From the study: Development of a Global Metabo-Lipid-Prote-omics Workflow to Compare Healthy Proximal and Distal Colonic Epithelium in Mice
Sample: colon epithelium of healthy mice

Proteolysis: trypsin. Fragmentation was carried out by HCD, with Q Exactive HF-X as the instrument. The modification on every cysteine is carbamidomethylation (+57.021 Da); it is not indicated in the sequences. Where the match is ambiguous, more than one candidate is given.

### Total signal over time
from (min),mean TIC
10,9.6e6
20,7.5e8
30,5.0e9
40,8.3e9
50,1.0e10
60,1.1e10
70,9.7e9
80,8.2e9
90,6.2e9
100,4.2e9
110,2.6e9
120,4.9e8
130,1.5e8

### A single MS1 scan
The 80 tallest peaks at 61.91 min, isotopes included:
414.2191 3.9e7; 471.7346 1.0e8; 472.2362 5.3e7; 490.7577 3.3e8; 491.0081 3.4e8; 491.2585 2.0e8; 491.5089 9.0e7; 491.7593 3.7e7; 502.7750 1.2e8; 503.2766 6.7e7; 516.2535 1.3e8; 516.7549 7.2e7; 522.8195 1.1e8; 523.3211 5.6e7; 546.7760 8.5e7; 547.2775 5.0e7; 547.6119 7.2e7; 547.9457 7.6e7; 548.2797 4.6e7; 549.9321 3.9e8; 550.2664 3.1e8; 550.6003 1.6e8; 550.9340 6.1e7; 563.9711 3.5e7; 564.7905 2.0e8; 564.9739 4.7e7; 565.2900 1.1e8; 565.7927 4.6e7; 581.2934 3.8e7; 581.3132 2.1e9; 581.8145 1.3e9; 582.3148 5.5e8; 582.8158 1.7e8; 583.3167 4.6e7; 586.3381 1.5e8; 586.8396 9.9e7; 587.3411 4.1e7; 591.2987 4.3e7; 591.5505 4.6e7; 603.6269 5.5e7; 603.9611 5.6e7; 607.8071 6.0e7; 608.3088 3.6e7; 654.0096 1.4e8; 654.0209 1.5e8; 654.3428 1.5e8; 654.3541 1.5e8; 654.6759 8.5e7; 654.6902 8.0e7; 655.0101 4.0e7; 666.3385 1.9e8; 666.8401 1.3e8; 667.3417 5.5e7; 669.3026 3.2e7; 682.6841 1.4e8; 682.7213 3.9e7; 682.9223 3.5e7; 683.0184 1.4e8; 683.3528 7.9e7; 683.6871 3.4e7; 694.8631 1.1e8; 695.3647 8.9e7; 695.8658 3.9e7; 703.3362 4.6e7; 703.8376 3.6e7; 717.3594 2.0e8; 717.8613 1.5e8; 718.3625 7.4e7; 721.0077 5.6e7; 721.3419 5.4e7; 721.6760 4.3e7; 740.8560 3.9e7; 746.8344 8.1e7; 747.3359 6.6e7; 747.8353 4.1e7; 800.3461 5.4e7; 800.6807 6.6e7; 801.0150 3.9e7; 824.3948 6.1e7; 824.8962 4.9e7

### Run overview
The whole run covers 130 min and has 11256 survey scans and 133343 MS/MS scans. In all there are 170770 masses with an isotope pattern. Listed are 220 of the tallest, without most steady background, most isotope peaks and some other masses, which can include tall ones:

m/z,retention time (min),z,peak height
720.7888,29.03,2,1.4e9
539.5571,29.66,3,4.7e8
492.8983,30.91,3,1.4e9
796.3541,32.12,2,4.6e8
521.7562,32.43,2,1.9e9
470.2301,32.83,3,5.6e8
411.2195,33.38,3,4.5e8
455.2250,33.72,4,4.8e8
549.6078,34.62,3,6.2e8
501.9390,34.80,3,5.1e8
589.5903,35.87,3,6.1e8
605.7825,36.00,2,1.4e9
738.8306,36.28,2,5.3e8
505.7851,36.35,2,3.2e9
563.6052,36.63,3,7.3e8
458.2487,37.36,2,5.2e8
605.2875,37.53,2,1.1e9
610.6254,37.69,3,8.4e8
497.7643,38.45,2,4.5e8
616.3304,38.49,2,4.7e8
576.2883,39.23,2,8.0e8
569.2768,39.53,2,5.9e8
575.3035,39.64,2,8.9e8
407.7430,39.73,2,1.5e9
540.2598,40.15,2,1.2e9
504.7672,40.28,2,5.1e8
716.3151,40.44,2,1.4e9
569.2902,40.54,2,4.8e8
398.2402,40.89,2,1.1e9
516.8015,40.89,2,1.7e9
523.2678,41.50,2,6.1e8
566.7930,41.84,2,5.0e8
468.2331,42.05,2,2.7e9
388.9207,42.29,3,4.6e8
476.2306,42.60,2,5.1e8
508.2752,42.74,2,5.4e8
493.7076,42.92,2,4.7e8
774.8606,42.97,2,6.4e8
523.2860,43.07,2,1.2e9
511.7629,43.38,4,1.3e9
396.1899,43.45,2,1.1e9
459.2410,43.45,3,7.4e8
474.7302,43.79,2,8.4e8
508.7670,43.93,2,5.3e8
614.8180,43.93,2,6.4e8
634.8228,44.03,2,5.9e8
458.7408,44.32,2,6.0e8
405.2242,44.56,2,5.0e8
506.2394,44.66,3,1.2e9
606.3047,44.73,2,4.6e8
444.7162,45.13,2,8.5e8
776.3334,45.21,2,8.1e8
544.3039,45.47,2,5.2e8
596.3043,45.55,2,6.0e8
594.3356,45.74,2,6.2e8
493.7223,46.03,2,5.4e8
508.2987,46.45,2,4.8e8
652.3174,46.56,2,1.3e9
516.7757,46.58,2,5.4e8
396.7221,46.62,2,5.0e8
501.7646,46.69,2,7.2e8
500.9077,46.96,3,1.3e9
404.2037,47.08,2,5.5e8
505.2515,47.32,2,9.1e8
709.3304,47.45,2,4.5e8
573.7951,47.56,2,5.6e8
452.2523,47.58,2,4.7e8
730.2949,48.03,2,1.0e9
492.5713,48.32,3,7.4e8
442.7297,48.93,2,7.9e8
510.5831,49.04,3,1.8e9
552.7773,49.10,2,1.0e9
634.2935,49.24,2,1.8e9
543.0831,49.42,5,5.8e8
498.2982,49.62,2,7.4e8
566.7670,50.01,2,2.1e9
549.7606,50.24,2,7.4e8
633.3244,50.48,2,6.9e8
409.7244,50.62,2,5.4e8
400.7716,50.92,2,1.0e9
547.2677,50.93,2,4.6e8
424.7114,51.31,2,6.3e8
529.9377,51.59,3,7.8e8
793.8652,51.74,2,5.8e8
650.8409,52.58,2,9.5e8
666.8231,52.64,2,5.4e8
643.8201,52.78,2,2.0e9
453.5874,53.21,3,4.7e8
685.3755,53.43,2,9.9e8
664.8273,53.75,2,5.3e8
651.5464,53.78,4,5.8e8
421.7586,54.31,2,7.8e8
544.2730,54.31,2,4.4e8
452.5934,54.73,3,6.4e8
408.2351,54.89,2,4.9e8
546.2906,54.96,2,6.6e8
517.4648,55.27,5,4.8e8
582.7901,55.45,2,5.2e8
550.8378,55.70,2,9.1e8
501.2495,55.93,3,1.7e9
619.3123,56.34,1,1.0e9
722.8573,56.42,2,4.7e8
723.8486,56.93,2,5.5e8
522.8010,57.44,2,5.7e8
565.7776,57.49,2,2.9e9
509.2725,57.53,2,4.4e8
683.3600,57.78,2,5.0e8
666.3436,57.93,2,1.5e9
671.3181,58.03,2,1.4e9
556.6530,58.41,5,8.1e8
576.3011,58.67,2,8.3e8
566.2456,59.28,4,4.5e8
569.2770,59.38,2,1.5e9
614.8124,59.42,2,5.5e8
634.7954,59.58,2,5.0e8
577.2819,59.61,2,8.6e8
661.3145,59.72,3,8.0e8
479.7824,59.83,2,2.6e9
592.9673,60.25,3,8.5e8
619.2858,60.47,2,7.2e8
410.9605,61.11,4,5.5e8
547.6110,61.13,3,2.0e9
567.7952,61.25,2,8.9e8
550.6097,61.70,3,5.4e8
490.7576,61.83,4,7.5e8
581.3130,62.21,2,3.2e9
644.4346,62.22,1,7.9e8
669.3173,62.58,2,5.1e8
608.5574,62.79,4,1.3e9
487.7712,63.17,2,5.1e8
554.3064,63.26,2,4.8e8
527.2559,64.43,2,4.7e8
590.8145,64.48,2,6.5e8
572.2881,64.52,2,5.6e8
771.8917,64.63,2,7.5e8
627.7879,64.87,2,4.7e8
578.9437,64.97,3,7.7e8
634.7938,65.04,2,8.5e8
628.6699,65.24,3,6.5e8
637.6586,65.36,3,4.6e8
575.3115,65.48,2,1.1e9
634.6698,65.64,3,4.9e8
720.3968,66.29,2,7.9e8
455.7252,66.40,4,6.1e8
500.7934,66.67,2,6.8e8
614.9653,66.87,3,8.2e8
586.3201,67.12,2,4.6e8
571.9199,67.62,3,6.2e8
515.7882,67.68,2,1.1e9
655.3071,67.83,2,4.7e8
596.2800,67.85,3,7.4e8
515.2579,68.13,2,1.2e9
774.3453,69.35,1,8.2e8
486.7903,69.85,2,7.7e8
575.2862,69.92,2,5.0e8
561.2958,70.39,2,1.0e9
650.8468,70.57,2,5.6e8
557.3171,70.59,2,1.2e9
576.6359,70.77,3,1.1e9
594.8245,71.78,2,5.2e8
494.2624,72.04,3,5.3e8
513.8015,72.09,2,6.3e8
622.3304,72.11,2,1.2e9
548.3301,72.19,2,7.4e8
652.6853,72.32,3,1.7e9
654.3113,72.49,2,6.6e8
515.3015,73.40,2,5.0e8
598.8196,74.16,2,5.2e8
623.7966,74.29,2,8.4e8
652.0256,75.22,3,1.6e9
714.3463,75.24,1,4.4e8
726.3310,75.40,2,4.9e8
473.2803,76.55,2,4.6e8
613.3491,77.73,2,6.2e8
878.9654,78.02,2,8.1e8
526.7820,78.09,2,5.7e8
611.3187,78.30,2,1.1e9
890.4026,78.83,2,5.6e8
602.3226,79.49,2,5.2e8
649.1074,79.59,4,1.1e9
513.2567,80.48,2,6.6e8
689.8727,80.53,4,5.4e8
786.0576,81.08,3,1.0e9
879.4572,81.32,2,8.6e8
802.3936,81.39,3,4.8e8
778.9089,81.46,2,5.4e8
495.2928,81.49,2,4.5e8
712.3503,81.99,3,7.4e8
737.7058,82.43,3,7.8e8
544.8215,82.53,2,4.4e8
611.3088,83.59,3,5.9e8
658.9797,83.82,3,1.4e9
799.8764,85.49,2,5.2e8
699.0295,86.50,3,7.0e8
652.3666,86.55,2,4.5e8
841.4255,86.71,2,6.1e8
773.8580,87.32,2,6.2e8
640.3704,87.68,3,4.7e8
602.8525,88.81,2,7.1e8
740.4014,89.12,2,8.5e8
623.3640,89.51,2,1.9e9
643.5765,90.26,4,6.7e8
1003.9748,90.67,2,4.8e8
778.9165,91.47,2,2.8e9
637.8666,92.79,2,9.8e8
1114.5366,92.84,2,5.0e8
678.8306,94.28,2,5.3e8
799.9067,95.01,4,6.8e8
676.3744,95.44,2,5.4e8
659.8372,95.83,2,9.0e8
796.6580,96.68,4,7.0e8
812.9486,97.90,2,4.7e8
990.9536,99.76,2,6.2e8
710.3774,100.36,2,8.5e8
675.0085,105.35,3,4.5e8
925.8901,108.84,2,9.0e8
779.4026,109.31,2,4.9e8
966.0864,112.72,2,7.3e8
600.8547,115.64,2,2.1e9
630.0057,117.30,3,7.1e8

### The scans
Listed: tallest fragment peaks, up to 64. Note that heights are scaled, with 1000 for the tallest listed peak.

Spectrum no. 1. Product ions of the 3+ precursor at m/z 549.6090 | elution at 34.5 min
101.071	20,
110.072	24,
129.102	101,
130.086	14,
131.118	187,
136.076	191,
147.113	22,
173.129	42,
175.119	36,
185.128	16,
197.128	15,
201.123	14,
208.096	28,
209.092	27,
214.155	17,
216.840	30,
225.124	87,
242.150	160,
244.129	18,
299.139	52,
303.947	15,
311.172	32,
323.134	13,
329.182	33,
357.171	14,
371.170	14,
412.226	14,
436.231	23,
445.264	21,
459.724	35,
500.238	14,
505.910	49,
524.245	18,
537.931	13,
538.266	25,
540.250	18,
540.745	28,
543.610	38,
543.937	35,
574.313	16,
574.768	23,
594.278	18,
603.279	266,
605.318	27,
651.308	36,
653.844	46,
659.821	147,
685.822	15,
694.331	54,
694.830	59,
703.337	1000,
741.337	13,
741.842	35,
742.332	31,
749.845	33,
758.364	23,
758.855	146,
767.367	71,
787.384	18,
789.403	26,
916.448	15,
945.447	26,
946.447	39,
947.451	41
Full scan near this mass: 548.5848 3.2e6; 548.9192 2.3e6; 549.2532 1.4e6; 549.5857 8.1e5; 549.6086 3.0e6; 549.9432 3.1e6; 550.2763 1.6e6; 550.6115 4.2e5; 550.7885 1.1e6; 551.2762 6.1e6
Leading candidate: LQSIGTENTEENRR (probable, 95%)
Annotated peaks: 101.071 [imm Q] | 173.129 [int(SI-CO)] | 175.119 [y1] | 201.123 [int(SI)] | 214.155 [a2] | 225.124 [b2-NH3] | 242.150 [b2] | 311.172 [b3-H2O] | 329.182 [b3] | 445.264 [y3] | 459.724 [y7^2+] | 524.245 [y8^2+] | 543.610 [parent-H2O^3+] | 543.937 [parent-NH3^3+] | 574.768 [y9^2+] | 594.278 [y10-H2O^2+] | 603.279 [y10^2+] | 651.308 [y11-NH3^2+] | 659.821 [y11^2+] | 694.331 [y12-H2O^2+] | 694.830 [y12-NH3^2+] | 758.364 [y13-H2O^2+] | 758.855 [y13-NH3^2+] | 767.367 [y13^2+]

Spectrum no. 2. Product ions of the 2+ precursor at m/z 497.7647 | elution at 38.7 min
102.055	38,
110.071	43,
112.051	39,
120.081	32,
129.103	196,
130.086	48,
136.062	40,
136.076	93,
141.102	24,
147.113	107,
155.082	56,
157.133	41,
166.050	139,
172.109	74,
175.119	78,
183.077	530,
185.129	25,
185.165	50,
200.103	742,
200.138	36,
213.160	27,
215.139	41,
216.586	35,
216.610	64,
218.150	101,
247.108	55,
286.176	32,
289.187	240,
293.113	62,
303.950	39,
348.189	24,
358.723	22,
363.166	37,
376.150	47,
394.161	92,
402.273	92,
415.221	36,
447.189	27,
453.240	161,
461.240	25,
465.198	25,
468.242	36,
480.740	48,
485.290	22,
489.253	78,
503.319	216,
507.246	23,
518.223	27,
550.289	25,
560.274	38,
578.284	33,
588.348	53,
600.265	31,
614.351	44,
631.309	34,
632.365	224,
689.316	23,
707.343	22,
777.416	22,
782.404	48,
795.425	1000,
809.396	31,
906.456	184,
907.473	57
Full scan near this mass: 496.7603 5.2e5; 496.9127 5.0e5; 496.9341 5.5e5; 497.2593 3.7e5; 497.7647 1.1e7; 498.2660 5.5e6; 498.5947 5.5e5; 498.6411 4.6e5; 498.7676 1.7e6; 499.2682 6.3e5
Leading candidate: AQYETIAAK (confident, 99%)
Annotated peaks: 102.055 [imm E] | 129.103 [y1-H2O] | 130.086 [y1-NH3] | 136.076 [imm Y] | 147.113 [y1] | 157.133 [int(IA-CO)] | 172.109 [a2] | 183.077 [b2-NH3] | 185.129 [int(IA)] | 200.103 [b2] | 200.138 [y2-H2O] | 215.139 [int(TI)] | 218.150 [y2] | 286.176 [int(TIA)] | 289.187 [y3] | 293.113 [int(YE)] | 363.166 [b3] | 376.150 [int(YET-H2O)] | 394.161 [int(YET)] | 402.273 [y4] | 415.221 [int(ETIA)] | 453.240 [y8-H2O^2+] | 489.253 [parent-NH3^2+] | 503.319 [y5] | 507.246 [int(YETI)] | 614.351 [y6-H2O] | 632.365 [y6] | 689.316 [b6-NH3] | 777.416 [y7-H2O] | 795.425 [y7] | 906.456 [y8-NH3]

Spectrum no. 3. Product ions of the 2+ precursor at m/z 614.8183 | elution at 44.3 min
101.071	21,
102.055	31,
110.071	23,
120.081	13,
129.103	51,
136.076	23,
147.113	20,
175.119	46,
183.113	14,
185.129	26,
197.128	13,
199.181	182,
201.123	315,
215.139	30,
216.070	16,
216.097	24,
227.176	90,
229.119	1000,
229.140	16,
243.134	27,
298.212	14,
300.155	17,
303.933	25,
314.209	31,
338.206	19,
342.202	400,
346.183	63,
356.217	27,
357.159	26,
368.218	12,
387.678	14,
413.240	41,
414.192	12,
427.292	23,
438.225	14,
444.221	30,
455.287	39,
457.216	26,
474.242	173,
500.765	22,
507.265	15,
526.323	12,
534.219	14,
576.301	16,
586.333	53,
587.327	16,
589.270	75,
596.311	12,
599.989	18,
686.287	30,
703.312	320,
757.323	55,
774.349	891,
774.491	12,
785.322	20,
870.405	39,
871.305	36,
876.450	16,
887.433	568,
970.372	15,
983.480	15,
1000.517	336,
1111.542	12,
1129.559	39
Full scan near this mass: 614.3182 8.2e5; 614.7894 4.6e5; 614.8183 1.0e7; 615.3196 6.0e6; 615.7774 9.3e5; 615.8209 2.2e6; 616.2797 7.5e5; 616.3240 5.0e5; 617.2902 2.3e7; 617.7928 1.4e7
Leading candidate: VEIIANDQGNR (confident, 99%)
Annotated peaks: 101.071 [imm Q] | 102.055 [imm E] | 175.119 [y1] | 185.129 [int(IA)] | 199.181 [int(II-CO)] | 201.123 [a2] | 215.139 [int(EI-CO)] | 227.176 [int(II)] | 229.119 [b2] | 243.134 [int(EI)] | 298.212 [int(IIA)] | 314.209 [a3] | 338.206 [int(EII-H2O)] | 342.202 [b3] | 346.183 [y3] | 356.217 [int(EII)] | 387.678 [y7^2+] | 427.292 [a4] | 444.221 [y8^2+] | 455.287 [b4] | 457.216 [y4-NH3] | 474.242 [y4] | 500.765 [y9^2+] | 526.323 [b5] | 589.270 [y5] | 686.287 [y6-NH3] | 703.312 [y6] | 757.323 [y7-NH3] | 774.349 [y7] | 870.405 [y8-NH3] | 887.433 [y8] | 1000.517 [y9] | 1111.542 [y10-H2O] | 1129.559 [y10]

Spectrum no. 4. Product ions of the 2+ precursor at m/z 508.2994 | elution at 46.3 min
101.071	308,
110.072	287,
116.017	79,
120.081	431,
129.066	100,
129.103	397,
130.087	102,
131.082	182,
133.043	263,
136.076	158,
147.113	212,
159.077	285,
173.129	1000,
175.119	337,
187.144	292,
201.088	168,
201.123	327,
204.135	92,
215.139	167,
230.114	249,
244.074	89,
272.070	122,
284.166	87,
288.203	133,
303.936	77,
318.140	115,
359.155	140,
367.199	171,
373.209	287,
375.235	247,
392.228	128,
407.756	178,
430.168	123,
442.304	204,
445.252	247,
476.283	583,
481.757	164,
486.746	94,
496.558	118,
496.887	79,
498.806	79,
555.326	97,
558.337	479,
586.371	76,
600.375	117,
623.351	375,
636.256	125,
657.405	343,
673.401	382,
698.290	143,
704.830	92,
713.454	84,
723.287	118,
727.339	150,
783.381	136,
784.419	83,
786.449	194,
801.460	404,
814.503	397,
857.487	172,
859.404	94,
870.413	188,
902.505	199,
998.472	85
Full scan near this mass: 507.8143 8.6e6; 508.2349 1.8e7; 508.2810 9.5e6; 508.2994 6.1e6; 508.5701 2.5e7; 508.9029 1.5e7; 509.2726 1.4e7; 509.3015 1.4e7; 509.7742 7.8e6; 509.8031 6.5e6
Leading candidate: ITQSNAILR (confident, 99%)
Annotated peaks: 101.071 [imm Q] | 175.119 [y1] | 187.144 [a2] | 215.139 [b2] | 288.203 [y2] | 392.228 [y7-H2O^2+] | 586.371 [y5] | 673.401 [y6] | 801.460 [y7] | 902.505 [y8]
Another precursor seems to contribute: TVTIKVPEK, 2+, precursor 507.81. Ions: 147.113 [y1] | 201.123 [b2] | 373.209 [y3] | 600.375 [y5] | 713.454 [y6] | 814.503 [y7]

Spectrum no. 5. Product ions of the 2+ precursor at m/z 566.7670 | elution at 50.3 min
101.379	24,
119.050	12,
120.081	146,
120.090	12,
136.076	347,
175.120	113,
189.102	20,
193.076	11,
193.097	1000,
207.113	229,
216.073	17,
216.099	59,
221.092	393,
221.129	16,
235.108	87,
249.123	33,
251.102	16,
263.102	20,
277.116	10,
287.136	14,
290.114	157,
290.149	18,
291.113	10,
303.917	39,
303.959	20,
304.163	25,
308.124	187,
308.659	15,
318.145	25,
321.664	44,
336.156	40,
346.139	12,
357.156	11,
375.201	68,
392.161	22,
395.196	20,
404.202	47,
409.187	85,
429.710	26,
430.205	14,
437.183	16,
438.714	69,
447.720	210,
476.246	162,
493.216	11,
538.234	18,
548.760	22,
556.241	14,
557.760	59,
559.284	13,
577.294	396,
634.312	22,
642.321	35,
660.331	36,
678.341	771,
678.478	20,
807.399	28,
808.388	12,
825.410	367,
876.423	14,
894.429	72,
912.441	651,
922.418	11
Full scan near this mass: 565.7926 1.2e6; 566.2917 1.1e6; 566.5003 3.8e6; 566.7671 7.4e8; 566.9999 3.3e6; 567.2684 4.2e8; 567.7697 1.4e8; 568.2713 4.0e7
Leading candidate: GYSFTTTAER (confident, 99%)
Annotated peaks: 120.081 [imm F] | 136.076 [imm Y] | 175.120 [y1] | 193.097 [a2] | 207.113 [int(SF-CO)] | 221.092 [b2] | 221.129 [int(FT-CO)] | 235.108 [int(SF)] | 249.123 [int(FT)] | 251.102 [int(YS)] | 287.136 [y2-NH3] | 290.114 [b3-H2O] | 304.163 [y2] | 308.124 [b3] | 318.145 [int(SFT-H2O)] | 336.156 [int(SFT)] | 375.201 [y3] | 404.202 [y7-H2O^2+] | 437.183 [b4-H2O] | 447.720 [y8-H2O^2+] | 476.246 [y4] | 538.234 [b5-H2O] | 556.241 [b5] | 557.760 [parent-H2O^2+] | 559.284 [y5-H2O] | 577.294 [y5] | 660.331 [y6-H2O] | 678.341 [y6] | 807.399 [y7-H2O] | 808.388 [y7-NH3] | 825.410 [y7] | 894.429 [y8-H2O] | 912.441 [y8]

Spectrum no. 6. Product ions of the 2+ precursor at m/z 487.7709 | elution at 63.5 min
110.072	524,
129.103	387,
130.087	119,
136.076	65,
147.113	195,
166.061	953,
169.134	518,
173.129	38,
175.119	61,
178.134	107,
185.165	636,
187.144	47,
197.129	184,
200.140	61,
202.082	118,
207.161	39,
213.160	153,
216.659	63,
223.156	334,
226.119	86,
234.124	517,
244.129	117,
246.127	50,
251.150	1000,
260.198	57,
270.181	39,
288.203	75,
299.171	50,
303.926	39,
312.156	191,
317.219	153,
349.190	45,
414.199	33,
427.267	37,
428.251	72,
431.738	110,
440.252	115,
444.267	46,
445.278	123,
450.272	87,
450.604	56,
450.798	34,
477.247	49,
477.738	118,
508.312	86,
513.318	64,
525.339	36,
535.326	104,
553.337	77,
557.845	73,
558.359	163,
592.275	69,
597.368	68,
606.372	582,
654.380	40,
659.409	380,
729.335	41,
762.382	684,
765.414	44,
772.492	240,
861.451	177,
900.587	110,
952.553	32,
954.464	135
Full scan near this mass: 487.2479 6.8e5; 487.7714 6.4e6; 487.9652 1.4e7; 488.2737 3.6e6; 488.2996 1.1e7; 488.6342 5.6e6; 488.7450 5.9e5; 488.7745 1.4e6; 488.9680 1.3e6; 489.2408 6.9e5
Leading candidate: IVGLDQMAK (confident, 99%)
Annotated peaks: 129.103 [y1-H2O] | 130.087 [y1-NH3] | 147.113 [y1] | 185.165 [a2] | 200.140 [y2-H2O] | 213.160 [b2] | 270.181 [b3] | 349.190 [y3] | 477.247 [y4] | 592.275 [y5] | 762.382 [y7] | 861.451 [y8]
Another precursor seems to contribute: IHPVDKLTIQGLK, 3+, precursor 487.97. Ions: 251.150 [b2] | 260.198 [y2] | 317.219 [y3] | 445.278 [y4] | 558.359 [y5] | 659.409 [y6] | 772.492 [y7] | 900.587 [y8]

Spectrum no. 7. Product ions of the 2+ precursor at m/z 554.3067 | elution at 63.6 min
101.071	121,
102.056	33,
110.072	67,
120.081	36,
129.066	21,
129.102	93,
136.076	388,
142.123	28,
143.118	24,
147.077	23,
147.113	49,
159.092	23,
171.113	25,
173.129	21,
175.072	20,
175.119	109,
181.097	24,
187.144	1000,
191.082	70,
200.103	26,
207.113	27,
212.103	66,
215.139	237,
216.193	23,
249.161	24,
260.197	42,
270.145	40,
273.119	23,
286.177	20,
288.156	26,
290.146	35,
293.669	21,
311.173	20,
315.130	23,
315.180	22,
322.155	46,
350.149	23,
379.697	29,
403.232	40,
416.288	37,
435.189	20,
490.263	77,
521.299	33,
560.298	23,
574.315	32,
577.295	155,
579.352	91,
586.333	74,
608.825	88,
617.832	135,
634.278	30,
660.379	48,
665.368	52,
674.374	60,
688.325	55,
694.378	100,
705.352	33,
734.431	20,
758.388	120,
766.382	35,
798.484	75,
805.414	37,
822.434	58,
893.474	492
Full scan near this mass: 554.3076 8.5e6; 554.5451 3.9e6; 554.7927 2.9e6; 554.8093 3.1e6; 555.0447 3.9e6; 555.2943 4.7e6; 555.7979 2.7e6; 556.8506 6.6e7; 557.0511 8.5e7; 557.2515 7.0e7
Leading candidate: TIAQDYGVLK (confident, 99%)
Annotated peaks: 101.071 [imm Q] | 129.102 [y1-H2O] | 136.076 [imm Y] | 147.113 [y1] | 187.144 [a2] | 200.103 [int(AQ)] | 215.139 [b2] | 260.197 [y2] | 286.177 [b3] | 315.130 [int(AQD)] | 416.288 [y4] | 435.189 [int(DYGV)] | 579.352 [y5] | 694.378 [y6] | 805.414 [y7-NH3] | 822.434 [y7] | 893.474 [y8]
Another precursor seems to contribute: SSILQHERPVSIYQSSIDR, 4+, precursor 554.54. Ions: 175.072 [b2] | 175.119 [y1] | 288.156 [b3] | 290.146 [y2] | 403.232 [y3] | 490.263 [y4] | 577.295 [y5] | 705.352 [y6]

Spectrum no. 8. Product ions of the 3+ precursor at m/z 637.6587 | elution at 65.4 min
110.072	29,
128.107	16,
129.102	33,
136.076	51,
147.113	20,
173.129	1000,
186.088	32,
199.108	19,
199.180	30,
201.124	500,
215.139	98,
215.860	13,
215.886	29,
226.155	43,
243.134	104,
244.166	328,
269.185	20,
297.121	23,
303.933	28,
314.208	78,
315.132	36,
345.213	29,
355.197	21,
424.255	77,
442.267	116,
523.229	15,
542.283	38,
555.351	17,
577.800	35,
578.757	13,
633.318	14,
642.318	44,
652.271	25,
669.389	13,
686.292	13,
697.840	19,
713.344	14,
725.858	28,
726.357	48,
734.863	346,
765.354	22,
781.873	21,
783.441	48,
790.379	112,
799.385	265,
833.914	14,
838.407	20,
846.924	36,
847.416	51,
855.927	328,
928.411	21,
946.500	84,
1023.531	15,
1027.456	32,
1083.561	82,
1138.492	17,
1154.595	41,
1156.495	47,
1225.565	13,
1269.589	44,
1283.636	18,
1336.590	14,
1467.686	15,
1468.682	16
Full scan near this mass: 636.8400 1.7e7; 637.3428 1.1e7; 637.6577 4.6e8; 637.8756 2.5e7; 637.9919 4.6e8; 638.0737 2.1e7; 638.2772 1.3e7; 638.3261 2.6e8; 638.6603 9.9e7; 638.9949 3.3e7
Leading candidate: SLLEGQEAHYNNLPTPK (confident, 99%)
Annotated peaks: 110.072 [imm H] | 129.102 [y1-H2O] | 136.076 [imm Y] | 147.113 [y1] | 173.129 [a2] | 186.088 [int(GQ)] | 199.108 [int(PT)] | 201.124 [b2] | 215.139 [int(LE-CO)] | 226.155 [y2-H2O] | 243.134 [int(LE)] | 244.166 [y2] | 297.121 [int(EGQ-H2O)] | 314.208 [b3] | 315.132 [int(EGQ)] | 345.213 [y3] | 424.255 [y4-H2O] | 442.267 [y4] | 542.283 [y9^2+] | 555.351 [y5] | 577.800 [y10^2+] | 633.318 [y11-H2O^2+] | 642.318 [y11^2+] | 669.389 [y6] | 697.840 [y12-NH3^2+] | 725.858 [y13-H2O^2+] | 726.357 [b13-H2O^2+] | 734.863 [y13^2+] | 783.441 [y7] | 790.379 [y14-H2O^2+] | 799.385 [y14^2+] | 846.924 [y15-H2O^2+] | 847.416 [y15-NH3^2+] | 855.927 [y15^2+] | 946.500 [y8] | 1083.561 [y9] | 1154.595 [y10] | 1283.636 [y11]

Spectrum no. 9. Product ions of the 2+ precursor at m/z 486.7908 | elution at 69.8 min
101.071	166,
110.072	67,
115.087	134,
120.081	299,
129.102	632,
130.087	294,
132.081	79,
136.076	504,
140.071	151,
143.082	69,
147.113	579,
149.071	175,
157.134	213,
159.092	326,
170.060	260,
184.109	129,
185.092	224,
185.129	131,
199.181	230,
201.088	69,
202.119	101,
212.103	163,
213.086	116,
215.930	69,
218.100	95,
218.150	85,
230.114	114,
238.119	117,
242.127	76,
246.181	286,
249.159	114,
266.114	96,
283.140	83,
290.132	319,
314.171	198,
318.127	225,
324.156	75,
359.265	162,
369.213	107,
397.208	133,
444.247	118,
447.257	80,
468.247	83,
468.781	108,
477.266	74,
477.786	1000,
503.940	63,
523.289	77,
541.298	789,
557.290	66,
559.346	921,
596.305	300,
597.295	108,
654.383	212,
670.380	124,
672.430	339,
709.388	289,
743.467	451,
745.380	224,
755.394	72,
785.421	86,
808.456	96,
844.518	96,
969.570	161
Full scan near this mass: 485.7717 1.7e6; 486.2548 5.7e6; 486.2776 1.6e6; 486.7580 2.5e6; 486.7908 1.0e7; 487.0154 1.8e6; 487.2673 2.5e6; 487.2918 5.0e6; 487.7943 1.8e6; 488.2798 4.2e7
Leading candidate: QTALAELVK (confident, 99%)
Annotated peaks: 101.071 [a1] | 129.102 [y1-H2O] | 130.087 [y1-NH3] | 147.113 [y1] | 157.134 [int(AL-CO)] | 185.129 [int(AL)] | 201.088 [int(AE)] | 202.119 [a2] | 212.103 [b2-H2O] | 213.086 [b2-NH3] | 230.114 [b2] | 246.181 [y2] | 283.140 [b3-H2O] | 314.171 [int(LAE)] | 359.265 [y3] | 397.208 [b4-NH3] | 468.247 [b5-NH3] | 477.786 [parent-H2O^2+] | 559.346 [y5] | 596.305 [b6-H2O] | 597.295 [b6-NH3] | 672.430 [y6] | 709.388 [b7-H2O] | 743.467 [y7] | 808.456 [b8-H2O] | 844.518 [y8]
Another precursor seems to contribute: WMIPPEAK, 2+, precursor 486.25. Ions: 218.150 [y2] | 318.127 [b2] | 444.247 [y4] | 541.298 [y5] | 654.383 [y6] | 785.421 [y7]

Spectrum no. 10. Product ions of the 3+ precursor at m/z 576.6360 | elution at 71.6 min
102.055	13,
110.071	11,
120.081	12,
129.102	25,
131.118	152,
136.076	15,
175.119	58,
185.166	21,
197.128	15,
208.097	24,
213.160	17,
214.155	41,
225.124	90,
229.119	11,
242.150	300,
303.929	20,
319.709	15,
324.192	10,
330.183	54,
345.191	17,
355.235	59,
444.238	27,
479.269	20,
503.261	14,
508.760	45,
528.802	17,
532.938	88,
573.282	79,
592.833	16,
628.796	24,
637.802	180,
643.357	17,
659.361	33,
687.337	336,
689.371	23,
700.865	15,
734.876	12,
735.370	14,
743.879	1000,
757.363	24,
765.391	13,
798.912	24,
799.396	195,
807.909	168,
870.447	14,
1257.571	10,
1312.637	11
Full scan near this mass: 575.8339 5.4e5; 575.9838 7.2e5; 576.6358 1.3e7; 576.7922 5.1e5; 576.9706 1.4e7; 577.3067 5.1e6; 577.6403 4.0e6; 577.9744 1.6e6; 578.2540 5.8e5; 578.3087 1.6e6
Leading candidate: IQLVEEELDRAQER (confident, 99%)
Annotated peaks: 102.055 [imm E] | 175.119 [y1] | 185.166 [int(LV-CO)] | 213.160 [int(LV)] | 214.155 [a2] | 225.124 [b2-NH3] | 229.119 [int(VE)] | 242.150 [b2] | 330.183 [y5^2+] | 355.235 [b3] | 444.238 [y7^2+] | 503.261 [y4] | 508.760 [y8^2+] | 573.282 [y9^2+] | 628.796 [y10-H2O^2+] | 637.802 [y10^2+] | 659.361 [y5] | 687.337 [y11^2+] | 734.876 [y12-H2O^2+] | 735.370 [y12-NH3^2+] | 743.879 [y12^2+] | 757.363 [y6-NH3] | 799.396 [y13-NH3^2+] | 807.909 [y13^2+] | 870.447 [y7-NH3] | 1257.571 [y10-NH3]

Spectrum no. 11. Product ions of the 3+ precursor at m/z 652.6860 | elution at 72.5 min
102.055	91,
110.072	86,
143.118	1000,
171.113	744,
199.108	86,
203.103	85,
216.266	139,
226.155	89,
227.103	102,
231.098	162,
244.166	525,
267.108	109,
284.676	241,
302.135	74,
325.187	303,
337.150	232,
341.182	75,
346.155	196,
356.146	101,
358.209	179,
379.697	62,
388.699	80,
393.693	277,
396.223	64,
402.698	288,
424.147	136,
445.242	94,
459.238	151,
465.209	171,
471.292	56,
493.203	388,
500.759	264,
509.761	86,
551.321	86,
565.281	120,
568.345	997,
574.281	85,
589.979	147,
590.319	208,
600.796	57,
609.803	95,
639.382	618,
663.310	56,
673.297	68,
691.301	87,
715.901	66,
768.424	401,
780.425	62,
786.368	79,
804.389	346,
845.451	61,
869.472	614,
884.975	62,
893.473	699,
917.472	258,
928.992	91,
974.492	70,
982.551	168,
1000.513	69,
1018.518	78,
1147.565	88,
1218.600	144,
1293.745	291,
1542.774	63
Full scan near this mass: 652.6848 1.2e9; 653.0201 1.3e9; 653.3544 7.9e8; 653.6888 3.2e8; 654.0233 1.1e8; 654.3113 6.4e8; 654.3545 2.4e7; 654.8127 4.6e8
Leading candidate: VAPEEHPTLLTEAPLNPK (confident, 99%)
Annotated peaks: 102.055 [imm E] | 110.072 [imm H] | 143.118 [a2] | 171.113 [b2] | 199.108 [int(PT)] | 203.103 [int(TE-CO)] | 226.155 [y2-H2O] | 227.103 [int(PE)] | 231.098 [int(TE)] | 244.166 [y2] | 267.108 [int(EH)] | 284.676 [y5^2+] | 302.135 [int(TEA)] | 325.187 [int(PLN)] | 341.182 [y3-NH3] | 356.146 [int(PEE)] | 358.209 [y3] | 396.223 [int(APLN)] | 465.209 [int(EHPT)] | 471.292 [y4] | 493.203 [int(PEEH)] | 551.321 [y5-NH3] | 568.345 [y5] | 639.382 [y6] | 663.310 [b6] | 691.301 [int(PEEHPT)] | 715.901 [y13^2+] | 768.424 [y7] | 780.425 [y14^2+] | 869.472 [y8] | 893.473 [y16^2+] | 928.992 [y17^2+] | 974.492 [b9] | 982.551 [y9] | 1293.745 [y12]

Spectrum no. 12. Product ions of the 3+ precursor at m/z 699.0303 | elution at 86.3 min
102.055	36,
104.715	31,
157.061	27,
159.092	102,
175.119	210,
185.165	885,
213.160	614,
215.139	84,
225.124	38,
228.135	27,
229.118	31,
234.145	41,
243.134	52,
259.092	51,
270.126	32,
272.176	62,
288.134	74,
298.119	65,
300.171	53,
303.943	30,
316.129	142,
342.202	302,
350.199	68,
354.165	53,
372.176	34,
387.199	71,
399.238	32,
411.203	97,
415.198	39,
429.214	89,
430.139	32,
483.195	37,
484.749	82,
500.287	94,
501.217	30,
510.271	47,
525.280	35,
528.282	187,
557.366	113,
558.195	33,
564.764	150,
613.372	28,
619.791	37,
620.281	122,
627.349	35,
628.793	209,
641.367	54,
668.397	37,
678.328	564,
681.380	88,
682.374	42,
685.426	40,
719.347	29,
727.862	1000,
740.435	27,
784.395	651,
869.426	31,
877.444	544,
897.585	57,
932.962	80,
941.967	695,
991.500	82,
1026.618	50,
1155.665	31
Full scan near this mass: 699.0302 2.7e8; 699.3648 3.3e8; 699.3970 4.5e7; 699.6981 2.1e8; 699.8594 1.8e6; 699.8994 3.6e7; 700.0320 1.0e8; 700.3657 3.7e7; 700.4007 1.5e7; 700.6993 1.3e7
Leading candidate: LVEWIVVQCGPDVGRPDR (confident, 99%)
Annotated peaks: 102.055 [imm E] | 159.092 [imm W] | 175.119 [y1] | 185.165 [a2] | 213.160 [b2] | 228.135 [int(VQ)] | 229.118 [int(VE)] | 272.176 [int(WI-CO)] | 288.134 [int(EW-CO)] | 298.119 [int(EW-H2O)] | 300.171 [int(WI)] | 316.129 [int(EW)] | 342.202 [b3] | 350.199 [y6^2+] | 387.199 [y3] | 399.238 [int(WIV)] | 411.203 [int(EWI-H2O)] | 415.198 [int(VEW)] | 429.214 [int(EWI)] | 430.139 [int(CGPD)] | 484.749 [y9^2+] | 500.287 [a4] | 510.271 [b4-H2O] | 525.280 [int(PDVGR)] | 528.282 [b4] | 564.764 [y10^2+] | 613.372 [a5] | 619.791 [y11-H2O^2+] | 620.281 [y11-NH3^2+] | 628.793 [y11^2+] | 641.367 [b5] | 678.328 [y12^2+] | 681.380 [y6-H2O] | 719.347 [y13-NH3^2+] | 727.862 [y13^2+] | 740.435 [b6] | 877.444 [y15^2+] | 932.962 [y16-H2O^2+] | 941.967 [y16^2+] | 991.500 [y17^2+]

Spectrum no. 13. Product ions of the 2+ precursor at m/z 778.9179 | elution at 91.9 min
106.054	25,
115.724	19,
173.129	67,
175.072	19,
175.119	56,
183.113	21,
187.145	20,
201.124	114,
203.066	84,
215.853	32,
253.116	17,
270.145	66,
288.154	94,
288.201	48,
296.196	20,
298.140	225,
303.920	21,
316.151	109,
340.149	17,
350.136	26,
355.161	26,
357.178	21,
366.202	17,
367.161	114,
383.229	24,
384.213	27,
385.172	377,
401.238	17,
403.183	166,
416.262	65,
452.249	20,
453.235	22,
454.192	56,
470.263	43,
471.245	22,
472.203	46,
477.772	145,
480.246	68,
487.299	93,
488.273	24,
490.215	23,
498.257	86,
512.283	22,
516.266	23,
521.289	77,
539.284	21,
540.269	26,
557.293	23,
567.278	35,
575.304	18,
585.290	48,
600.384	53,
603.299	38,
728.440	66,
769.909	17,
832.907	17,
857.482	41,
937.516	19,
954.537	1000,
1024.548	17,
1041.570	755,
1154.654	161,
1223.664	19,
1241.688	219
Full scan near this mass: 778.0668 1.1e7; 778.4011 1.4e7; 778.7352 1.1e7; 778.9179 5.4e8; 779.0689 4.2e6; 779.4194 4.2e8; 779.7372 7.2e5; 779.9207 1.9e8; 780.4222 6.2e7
Leading candidate: DSISLSPEQLAQLR (confident, 99%)
Annotated peaks: 173.129 [int(SI-CO)] | 175.072 [a2] | 175.119 [y1] | 183.113 [int(SI-H2O)] | 201.124 [int(SI)] | 203.066 [b2] | 288.154 [a3] | 288.201 [y2] | 298.140 [b3-H2O] | 316.151 [b3] | 355.161 [int(PEQ)] | 385.172 [b4-H2O] | 401.238 [int(SISL)] | 403.183 [b4] | 416.262 [y3] | 477.772 [y8^2+] | 487.299 [y4] | 488.273 [a5] | 498.257 [b5-H2O] | 512.283 [y9-H2O^2+] | 516.266 [b5] | 521.289 [y9^2+] | 539.284 [int(PEQLA)] | 575.304 [a6] | 585.290 [b6-H2O] | 600.384 [y5] | 603.299 [b6] | 728.440 [y6] | 769.909 [parent-H2O^2+] | 857.482 [y7] | 937.516 [y8-NH3] | 954.537 [y8] | 1024.548 [y9-NH3] | 1041.570 [y9] | 1154.654 [y10] | 1223.664 [y11-H2O] | 1241.688 [y11]

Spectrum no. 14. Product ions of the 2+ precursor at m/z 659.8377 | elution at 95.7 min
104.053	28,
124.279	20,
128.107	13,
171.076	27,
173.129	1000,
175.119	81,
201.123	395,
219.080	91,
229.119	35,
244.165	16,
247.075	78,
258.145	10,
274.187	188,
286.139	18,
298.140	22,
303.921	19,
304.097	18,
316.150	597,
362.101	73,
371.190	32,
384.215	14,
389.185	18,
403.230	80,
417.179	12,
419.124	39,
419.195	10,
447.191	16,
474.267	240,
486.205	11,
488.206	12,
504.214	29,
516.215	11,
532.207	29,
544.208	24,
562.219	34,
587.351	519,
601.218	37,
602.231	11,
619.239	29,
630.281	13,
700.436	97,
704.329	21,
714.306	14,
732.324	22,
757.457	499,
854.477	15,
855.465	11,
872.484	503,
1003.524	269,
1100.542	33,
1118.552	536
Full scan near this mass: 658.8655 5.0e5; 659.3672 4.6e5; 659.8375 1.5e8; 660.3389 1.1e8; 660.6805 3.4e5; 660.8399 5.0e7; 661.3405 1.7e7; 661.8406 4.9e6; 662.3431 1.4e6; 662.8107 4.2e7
Leading candidate: SLDMDGIIAEVR (confident, 99%)
Annotated peaks: 104.053 [imm M] | 173.129 [a2] | 175.119 [y1] | 201.123 [b2] | 219.080 [int(DM-CO)] | 229.119 [int(LD)] | 247.075 [int(DM)] | 274.187 [y2] | 286.139 [int(DGI)] | 298.140 [b3-H2O] | 304.097 [int(MDG)] | 316.150 [b3] | 362.101 [int(DMD)] | 403.230 [y3] | 417.179 [int(MDGI)] | 419.124 [int(DMDG)] | 419.195 [a4] | 447.191 [b4] | 474.267 [y4] | 544.208 [b5-H2O] | 562.219 [b5] | 587.351 [y5] | 619.239 [b6] | 700.436 [y6] | 704.329 [a7] | 714.306 [b7-H2O] | 732.324 [b7] | 757.457 [y7] | 854.477 [y8-H2O] | 855.465 [y8-NH3] | 872.484 [y8] | 1003.524 [y9] | 1100.542 [y10-H2O] | 1118.552 [y10]

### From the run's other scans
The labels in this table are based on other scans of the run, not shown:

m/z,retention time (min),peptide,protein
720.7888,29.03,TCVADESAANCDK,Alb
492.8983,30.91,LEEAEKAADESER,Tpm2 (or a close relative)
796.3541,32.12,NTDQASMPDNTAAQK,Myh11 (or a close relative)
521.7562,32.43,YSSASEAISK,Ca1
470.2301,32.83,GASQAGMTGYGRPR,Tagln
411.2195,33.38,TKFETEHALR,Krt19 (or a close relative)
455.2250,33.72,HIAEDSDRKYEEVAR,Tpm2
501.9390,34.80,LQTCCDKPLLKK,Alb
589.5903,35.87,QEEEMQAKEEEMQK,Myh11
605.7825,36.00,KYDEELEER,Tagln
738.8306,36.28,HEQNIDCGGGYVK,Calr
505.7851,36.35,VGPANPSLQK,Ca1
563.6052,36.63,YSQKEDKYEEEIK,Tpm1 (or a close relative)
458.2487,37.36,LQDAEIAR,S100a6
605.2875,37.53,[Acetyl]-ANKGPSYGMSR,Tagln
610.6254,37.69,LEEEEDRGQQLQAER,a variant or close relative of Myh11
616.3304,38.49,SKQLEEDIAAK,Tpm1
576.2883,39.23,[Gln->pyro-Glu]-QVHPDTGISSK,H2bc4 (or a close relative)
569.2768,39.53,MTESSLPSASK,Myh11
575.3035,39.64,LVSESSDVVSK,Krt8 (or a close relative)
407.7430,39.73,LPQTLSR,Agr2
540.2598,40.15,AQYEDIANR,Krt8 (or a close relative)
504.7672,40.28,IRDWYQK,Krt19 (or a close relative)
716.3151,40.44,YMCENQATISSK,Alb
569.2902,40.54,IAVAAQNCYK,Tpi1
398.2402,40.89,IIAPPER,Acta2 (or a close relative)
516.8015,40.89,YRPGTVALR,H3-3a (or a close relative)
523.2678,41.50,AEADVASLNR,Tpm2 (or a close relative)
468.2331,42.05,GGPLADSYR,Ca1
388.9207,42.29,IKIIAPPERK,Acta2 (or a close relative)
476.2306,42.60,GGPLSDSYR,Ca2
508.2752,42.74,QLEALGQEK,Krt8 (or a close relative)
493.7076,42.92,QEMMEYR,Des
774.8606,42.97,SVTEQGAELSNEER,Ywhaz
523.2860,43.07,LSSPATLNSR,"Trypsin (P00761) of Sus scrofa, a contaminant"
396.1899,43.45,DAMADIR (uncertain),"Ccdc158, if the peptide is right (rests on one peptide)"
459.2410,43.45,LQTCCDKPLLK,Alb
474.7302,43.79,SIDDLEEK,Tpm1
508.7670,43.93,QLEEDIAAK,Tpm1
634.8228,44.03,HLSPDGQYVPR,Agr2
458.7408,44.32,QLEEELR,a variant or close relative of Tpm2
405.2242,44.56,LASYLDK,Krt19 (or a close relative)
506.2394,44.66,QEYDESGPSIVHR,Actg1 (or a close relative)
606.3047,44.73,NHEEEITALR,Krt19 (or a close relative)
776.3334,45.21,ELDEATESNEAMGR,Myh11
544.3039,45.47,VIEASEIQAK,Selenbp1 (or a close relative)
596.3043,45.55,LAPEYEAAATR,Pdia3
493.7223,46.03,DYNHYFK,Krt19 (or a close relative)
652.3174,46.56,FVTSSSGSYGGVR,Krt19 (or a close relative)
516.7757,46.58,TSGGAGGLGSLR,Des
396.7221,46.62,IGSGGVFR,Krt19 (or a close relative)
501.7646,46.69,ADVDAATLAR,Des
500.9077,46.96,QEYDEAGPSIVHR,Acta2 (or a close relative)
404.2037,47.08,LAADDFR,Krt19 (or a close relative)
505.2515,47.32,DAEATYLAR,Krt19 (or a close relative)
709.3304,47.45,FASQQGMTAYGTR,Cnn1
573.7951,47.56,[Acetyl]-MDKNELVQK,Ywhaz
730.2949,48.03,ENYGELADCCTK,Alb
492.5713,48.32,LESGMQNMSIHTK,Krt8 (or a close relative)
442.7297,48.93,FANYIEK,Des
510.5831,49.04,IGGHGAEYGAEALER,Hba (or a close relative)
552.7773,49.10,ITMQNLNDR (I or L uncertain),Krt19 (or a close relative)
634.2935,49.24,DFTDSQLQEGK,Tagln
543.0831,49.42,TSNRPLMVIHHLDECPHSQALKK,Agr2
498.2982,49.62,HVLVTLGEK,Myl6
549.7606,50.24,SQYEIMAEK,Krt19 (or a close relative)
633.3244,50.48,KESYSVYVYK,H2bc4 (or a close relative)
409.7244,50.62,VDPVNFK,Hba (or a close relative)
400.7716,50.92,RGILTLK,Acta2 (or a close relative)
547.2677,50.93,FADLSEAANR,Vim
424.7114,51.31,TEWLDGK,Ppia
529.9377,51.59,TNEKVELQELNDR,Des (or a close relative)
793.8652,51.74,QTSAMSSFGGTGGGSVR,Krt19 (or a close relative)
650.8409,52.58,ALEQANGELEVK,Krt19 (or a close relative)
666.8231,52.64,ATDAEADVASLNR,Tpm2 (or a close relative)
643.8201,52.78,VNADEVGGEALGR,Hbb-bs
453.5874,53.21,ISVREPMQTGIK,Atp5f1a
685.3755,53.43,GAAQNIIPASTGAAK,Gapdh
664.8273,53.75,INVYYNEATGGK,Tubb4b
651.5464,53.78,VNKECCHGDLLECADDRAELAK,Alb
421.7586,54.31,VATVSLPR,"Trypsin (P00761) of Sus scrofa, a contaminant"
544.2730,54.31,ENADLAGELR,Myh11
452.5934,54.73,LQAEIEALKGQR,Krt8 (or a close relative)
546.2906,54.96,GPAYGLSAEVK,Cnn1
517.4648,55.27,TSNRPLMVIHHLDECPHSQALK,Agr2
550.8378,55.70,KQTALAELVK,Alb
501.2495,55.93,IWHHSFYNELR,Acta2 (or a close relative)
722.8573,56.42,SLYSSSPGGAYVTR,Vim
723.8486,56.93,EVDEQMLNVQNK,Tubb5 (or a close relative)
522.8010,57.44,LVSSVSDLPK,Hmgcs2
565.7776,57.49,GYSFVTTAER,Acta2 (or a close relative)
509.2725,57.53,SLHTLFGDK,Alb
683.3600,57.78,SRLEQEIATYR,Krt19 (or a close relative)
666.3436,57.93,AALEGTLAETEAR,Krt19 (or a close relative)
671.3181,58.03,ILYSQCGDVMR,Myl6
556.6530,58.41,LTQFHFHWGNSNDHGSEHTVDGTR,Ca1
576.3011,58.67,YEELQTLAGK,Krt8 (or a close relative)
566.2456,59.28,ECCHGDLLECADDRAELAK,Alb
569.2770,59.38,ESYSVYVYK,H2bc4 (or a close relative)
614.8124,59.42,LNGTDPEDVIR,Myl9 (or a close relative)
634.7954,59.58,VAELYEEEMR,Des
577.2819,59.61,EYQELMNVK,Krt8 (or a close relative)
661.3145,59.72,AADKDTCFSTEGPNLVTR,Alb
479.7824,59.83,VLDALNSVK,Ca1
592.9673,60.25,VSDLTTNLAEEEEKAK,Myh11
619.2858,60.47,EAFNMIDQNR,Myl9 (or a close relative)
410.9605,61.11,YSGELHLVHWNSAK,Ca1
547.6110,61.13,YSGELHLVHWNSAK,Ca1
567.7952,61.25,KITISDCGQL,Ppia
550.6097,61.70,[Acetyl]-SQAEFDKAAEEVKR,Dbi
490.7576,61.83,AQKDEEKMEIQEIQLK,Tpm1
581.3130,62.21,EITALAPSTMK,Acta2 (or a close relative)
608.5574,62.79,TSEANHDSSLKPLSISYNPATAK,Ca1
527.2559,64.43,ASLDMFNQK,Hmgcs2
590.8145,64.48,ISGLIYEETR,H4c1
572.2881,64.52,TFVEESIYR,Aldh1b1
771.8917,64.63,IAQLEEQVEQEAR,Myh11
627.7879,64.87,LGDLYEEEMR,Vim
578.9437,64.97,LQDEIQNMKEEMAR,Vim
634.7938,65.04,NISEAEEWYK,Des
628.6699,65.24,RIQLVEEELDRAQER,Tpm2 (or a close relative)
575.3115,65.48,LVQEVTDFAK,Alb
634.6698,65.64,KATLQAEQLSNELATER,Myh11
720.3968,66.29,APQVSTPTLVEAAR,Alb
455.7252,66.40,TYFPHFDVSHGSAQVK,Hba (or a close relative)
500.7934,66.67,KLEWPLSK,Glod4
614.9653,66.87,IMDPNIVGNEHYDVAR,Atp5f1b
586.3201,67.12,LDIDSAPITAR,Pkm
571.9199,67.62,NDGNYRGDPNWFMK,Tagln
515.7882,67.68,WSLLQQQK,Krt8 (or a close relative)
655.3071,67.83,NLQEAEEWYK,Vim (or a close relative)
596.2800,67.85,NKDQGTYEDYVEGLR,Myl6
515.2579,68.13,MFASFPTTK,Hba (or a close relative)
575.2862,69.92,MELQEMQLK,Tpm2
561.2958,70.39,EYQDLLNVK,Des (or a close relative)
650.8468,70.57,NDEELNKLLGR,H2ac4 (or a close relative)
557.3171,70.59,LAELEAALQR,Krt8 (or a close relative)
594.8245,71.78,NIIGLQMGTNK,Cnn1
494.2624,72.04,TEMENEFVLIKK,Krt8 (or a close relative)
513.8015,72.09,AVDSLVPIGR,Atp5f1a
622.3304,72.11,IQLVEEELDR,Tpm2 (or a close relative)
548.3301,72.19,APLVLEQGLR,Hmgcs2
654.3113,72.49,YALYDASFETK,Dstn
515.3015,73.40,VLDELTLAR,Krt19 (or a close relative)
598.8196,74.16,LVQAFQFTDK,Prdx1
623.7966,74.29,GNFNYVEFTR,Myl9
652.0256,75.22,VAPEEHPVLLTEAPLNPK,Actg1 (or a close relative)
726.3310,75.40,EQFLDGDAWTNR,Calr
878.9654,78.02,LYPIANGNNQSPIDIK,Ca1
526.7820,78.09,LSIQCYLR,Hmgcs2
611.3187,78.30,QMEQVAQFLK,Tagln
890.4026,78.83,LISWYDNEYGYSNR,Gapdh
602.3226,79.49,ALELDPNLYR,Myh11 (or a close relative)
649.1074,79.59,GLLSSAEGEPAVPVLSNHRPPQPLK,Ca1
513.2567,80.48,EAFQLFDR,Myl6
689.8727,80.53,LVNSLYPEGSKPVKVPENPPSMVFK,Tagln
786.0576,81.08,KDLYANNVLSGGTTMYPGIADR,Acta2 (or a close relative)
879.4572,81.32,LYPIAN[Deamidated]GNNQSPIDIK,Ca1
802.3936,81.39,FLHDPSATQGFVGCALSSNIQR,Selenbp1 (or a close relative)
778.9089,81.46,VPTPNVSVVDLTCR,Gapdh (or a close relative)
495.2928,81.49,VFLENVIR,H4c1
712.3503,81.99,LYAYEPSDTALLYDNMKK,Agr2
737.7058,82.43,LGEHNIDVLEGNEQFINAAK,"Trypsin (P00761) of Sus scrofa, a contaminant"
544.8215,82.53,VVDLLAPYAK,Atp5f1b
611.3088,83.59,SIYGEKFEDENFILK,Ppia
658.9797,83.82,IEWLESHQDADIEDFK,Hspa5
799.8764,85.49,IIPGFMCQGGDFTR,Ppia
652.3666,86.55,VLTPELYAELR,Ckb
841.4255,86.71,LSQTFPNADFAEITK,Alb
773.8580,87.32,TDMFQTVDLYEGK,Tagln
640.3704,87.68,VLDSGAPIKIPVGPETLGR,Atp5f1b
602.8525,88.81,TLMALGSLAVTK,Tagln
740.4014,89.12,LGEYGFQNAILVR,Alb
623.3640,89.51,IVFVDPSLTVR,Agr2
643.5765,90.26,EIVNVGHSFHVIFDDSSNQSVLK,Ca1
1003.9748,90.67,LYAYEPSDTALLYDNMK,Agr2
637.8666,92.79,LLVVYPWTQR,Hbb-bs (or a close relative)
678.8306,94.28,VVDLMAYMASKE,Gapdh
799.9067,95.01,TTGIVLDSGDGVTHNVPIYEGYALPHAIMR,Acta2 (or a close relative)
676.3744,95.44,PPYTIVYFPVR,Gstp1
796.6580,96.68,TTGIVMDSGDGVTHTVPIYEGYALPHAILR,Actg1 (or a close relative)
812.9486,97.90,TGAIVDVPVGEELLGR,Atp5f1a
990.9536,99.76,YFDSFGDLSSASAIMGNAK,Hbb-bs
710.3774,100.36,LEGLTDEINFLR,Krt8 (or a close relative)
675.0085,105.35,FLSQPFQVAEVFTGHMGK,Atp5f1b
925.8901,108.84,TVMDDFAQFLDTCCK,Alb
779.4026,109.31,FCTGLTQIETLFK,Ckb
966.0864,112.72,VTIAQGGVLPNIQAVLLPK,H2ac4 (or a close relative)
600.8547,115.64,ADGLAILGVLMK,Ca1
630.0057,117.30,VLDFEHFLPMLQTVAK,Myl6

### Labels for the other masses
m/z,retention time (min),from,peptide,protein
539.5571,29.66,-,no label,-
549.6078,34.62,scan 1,LQSIGTENTEENRR,Aldoa
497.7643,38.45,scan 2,AQYETIAAK,Des
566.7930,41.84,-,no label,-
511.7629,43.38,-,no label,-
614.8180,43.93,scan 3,VEIIANDQGNR,Hspa8 (or a close relative)
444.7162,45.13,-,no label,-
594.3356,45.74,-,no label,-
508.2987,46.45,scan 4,ITQSNAILR,Gstm1 (or a close relative)
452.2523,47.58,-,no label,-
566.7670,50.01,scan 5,GYSFTTTAER,Actg1 (or a close relative)
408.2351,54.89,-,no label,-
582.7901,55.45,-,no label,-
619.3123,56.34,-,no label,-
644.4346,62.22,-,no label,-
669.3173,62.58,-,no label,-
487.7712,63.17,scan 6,IVGLDQMAK,Myh11
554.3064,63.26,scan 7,TIAQDYGVLK,Prdx1
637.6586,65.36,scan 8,SLLEGQEAHYNNLPTPK,Krt19 (or a close relative)
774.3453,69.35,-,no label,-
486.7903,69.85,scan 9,QTALAELVK,Alb
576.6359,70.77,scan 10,IQLVEEELDRAQER,Tpm2 (or a close relative)
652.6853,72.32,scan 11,VAPEEHPTLLTEAPLNPK,Acta2 (or a close relative)
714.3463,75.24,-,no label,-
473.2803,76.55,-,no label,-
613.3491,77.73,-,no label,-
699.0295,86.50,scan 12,LVEWIVVQCGPDVGRPDR,Tagln
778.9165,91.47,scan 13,DSISLSPEQLAQLR,Ca1
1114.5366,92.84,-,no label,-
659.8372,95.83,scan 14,SLDMDGIIAEVR,Krt8 (or a close relative)

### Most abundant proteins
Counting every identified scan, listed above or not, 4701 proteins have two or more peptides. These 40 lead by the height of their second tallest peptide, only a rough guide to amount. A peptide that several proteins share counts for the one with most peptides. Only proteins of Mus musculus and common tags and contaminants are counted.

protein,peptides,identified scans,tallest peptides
"Actin, aortic smooth muscle (Acta2, P62737)",76,440,3.8e9 3.2e9 2.9e9
"Carbonic anhydrase 1 (Ca1, P13634)",57,299,3.2e9 2.8e9 2.7e9
"Actin, cytoplasmic 2 (Actg1, P63260)",30,161,2.1e9 1.6e9 1.2e9
"Beta-globin (Hbb-bs, A8DUK4)",38,129,2.0e9 1.6e9 9.8e8
"Anterior gradient protein 2 homolog (Agr2, O88312)",30,149,1.9e9 1.5e9 7.4e8
"Histone H2B type 1-C/E/G (H2bc4, Q6ZWY9) (or a close relative)",24,70,1.8e9 1.5e9 1.3e9
"Albumin (Alb, P07724)",88,350,1.4e9 1.4e9 1.1e9
"Transgelin (Tagln, P37804)",47,174,1.8e9 1.4e9 1.1e9
"Keratin, type I cytoskeletal 19 (Krt19, P19001)",64,178,1.5e9 1.3e9 1.0e9
"Keratin, type II cytoskeletal 8 (Krt8, P11679)",68,234,1.2e9 1.2e9 1.1e9
"Tropomyosin beta chain (Tpm2, P58774)",56,149,1.4e9 1.2e9 1.1e9
"Hemoglobin subunit alpha (Hba, P01942)",32,105,1.8e9 1.2e9 6.1e8
"Myosin light polypeptide 6 (Myl6, Q60605)",27,95,1.4e9 1.2e9 8.1e8
"Trypsin (P00761, Sus scrofa), a common contaminant",18,55,1.2e9 8.9e8 7.8e8
"Desmin (Des, P31001)",70,193,1.0e9 8.5e8 7.9e8
"Myosin-11 (Myh11, O08638)",233,629,8.5e8 8.4e8 8.1e8
"Glyceraldehyde-3-phosphate dehydrogenase (Gapdh, P16858)",48,202,9.9e8 7.9e8 5.6e8
"Histone H3.3 (H3-3a, P84244) (or a close relative)",12,22,1.7e9 7.8e8 3.1e8
"Histone H2A type 1-B (H2ac4, C0HKE1) (or a close relative)",14,48,1.6e9 7.6e8 7.3e8
"Tropomyosin alpha-1 chain (Tpm1, P58771)",22,66,7.5e8 7.3e8 5.1e8
"Myosin regulatory light polypeptide 9 (Myl9, Q9CQ19)",28,86,8.4e8 7.2e8 5.5e8
"Elongation factor 1-alpha 1 (Eef1a1, P10126)",40,100,7.4e8 6.9e8 4.1e8
"Heat shock cognate 71 kDa protein (Hspa8, P63017)",54,127,6.5e8 6.4e8 4.9e8
"Peptidyl-prolyl cis-trans isomerase A (Ppia, P17742)",24,81,8.9e8 6.3e8 5.9e8
"Hydroxymethylglutaryl-CoA synthase, mitochondrial (Hmgcs2, P54869)",49,159,7.4e8 5.7e8 5.7e8
"14-3-3 protein zeta/delta (Ywhaz, P63101)",21,45,6.4e8 5.6e8 4.4e8
"Tropomyosin 1, alpha (Tpm1, F8WID5)",15,46,8.4e8 5.3e8 4.7e8
"Calponin-1 (Cnn1, Q08091)",39,105,6.6e8 5.2e8 4.5e8
"Calreticulin (Calr, P14211)",38,97,5.3e8 4.9e8 2.3e8
"Histone H4 (H4c1, P62806)",16,46,6.5e8 4.9e8 4.5e8
"Methanethiol oxidase (Selenbp1, P17563)",54,134,5.2e8 4.8e8 3.0e8
"Peroxiredoxin-1 (Prdx1, P35700)",27,58,5.2e8 4.8e8 3.6e8
"Vimentin (Vim, P20152)",61,167,7.7e8 4.7e8 4.7e8
"ATP synthase F(1) complex catalytic subunit beta, mitochondrial (Atp5f1b, P56480)",45,133,8.2e8 4.7e8 4.7e8
"ATP synthase F(1) complex subunit alpha, mitochondrial (Atp5f1a, Q03265)",51,132,6.3e8 4.7e8 4.7e8
"Creatine kinase B-type (Ckb, Q04447)",29,115,4.9e8 4.5e8 3.2e8
"Protein disulfide-isomerase A3 (Pdia3, P27773)",59,145,6.0e8 4.4e8 3.9e8
"Carbonic anhydrase 2 (Ca2, P00920)",21,64,5.1e8 4.4e8 3.3e8
"Tubulin beta-5 chain (Tubb5, P99024)",48,147,5.5e8 4.2e8 3.8e8
"Filamin-A (Flna, Q8BTM8)",166,333,4.3e8 4.1e8 4.0e8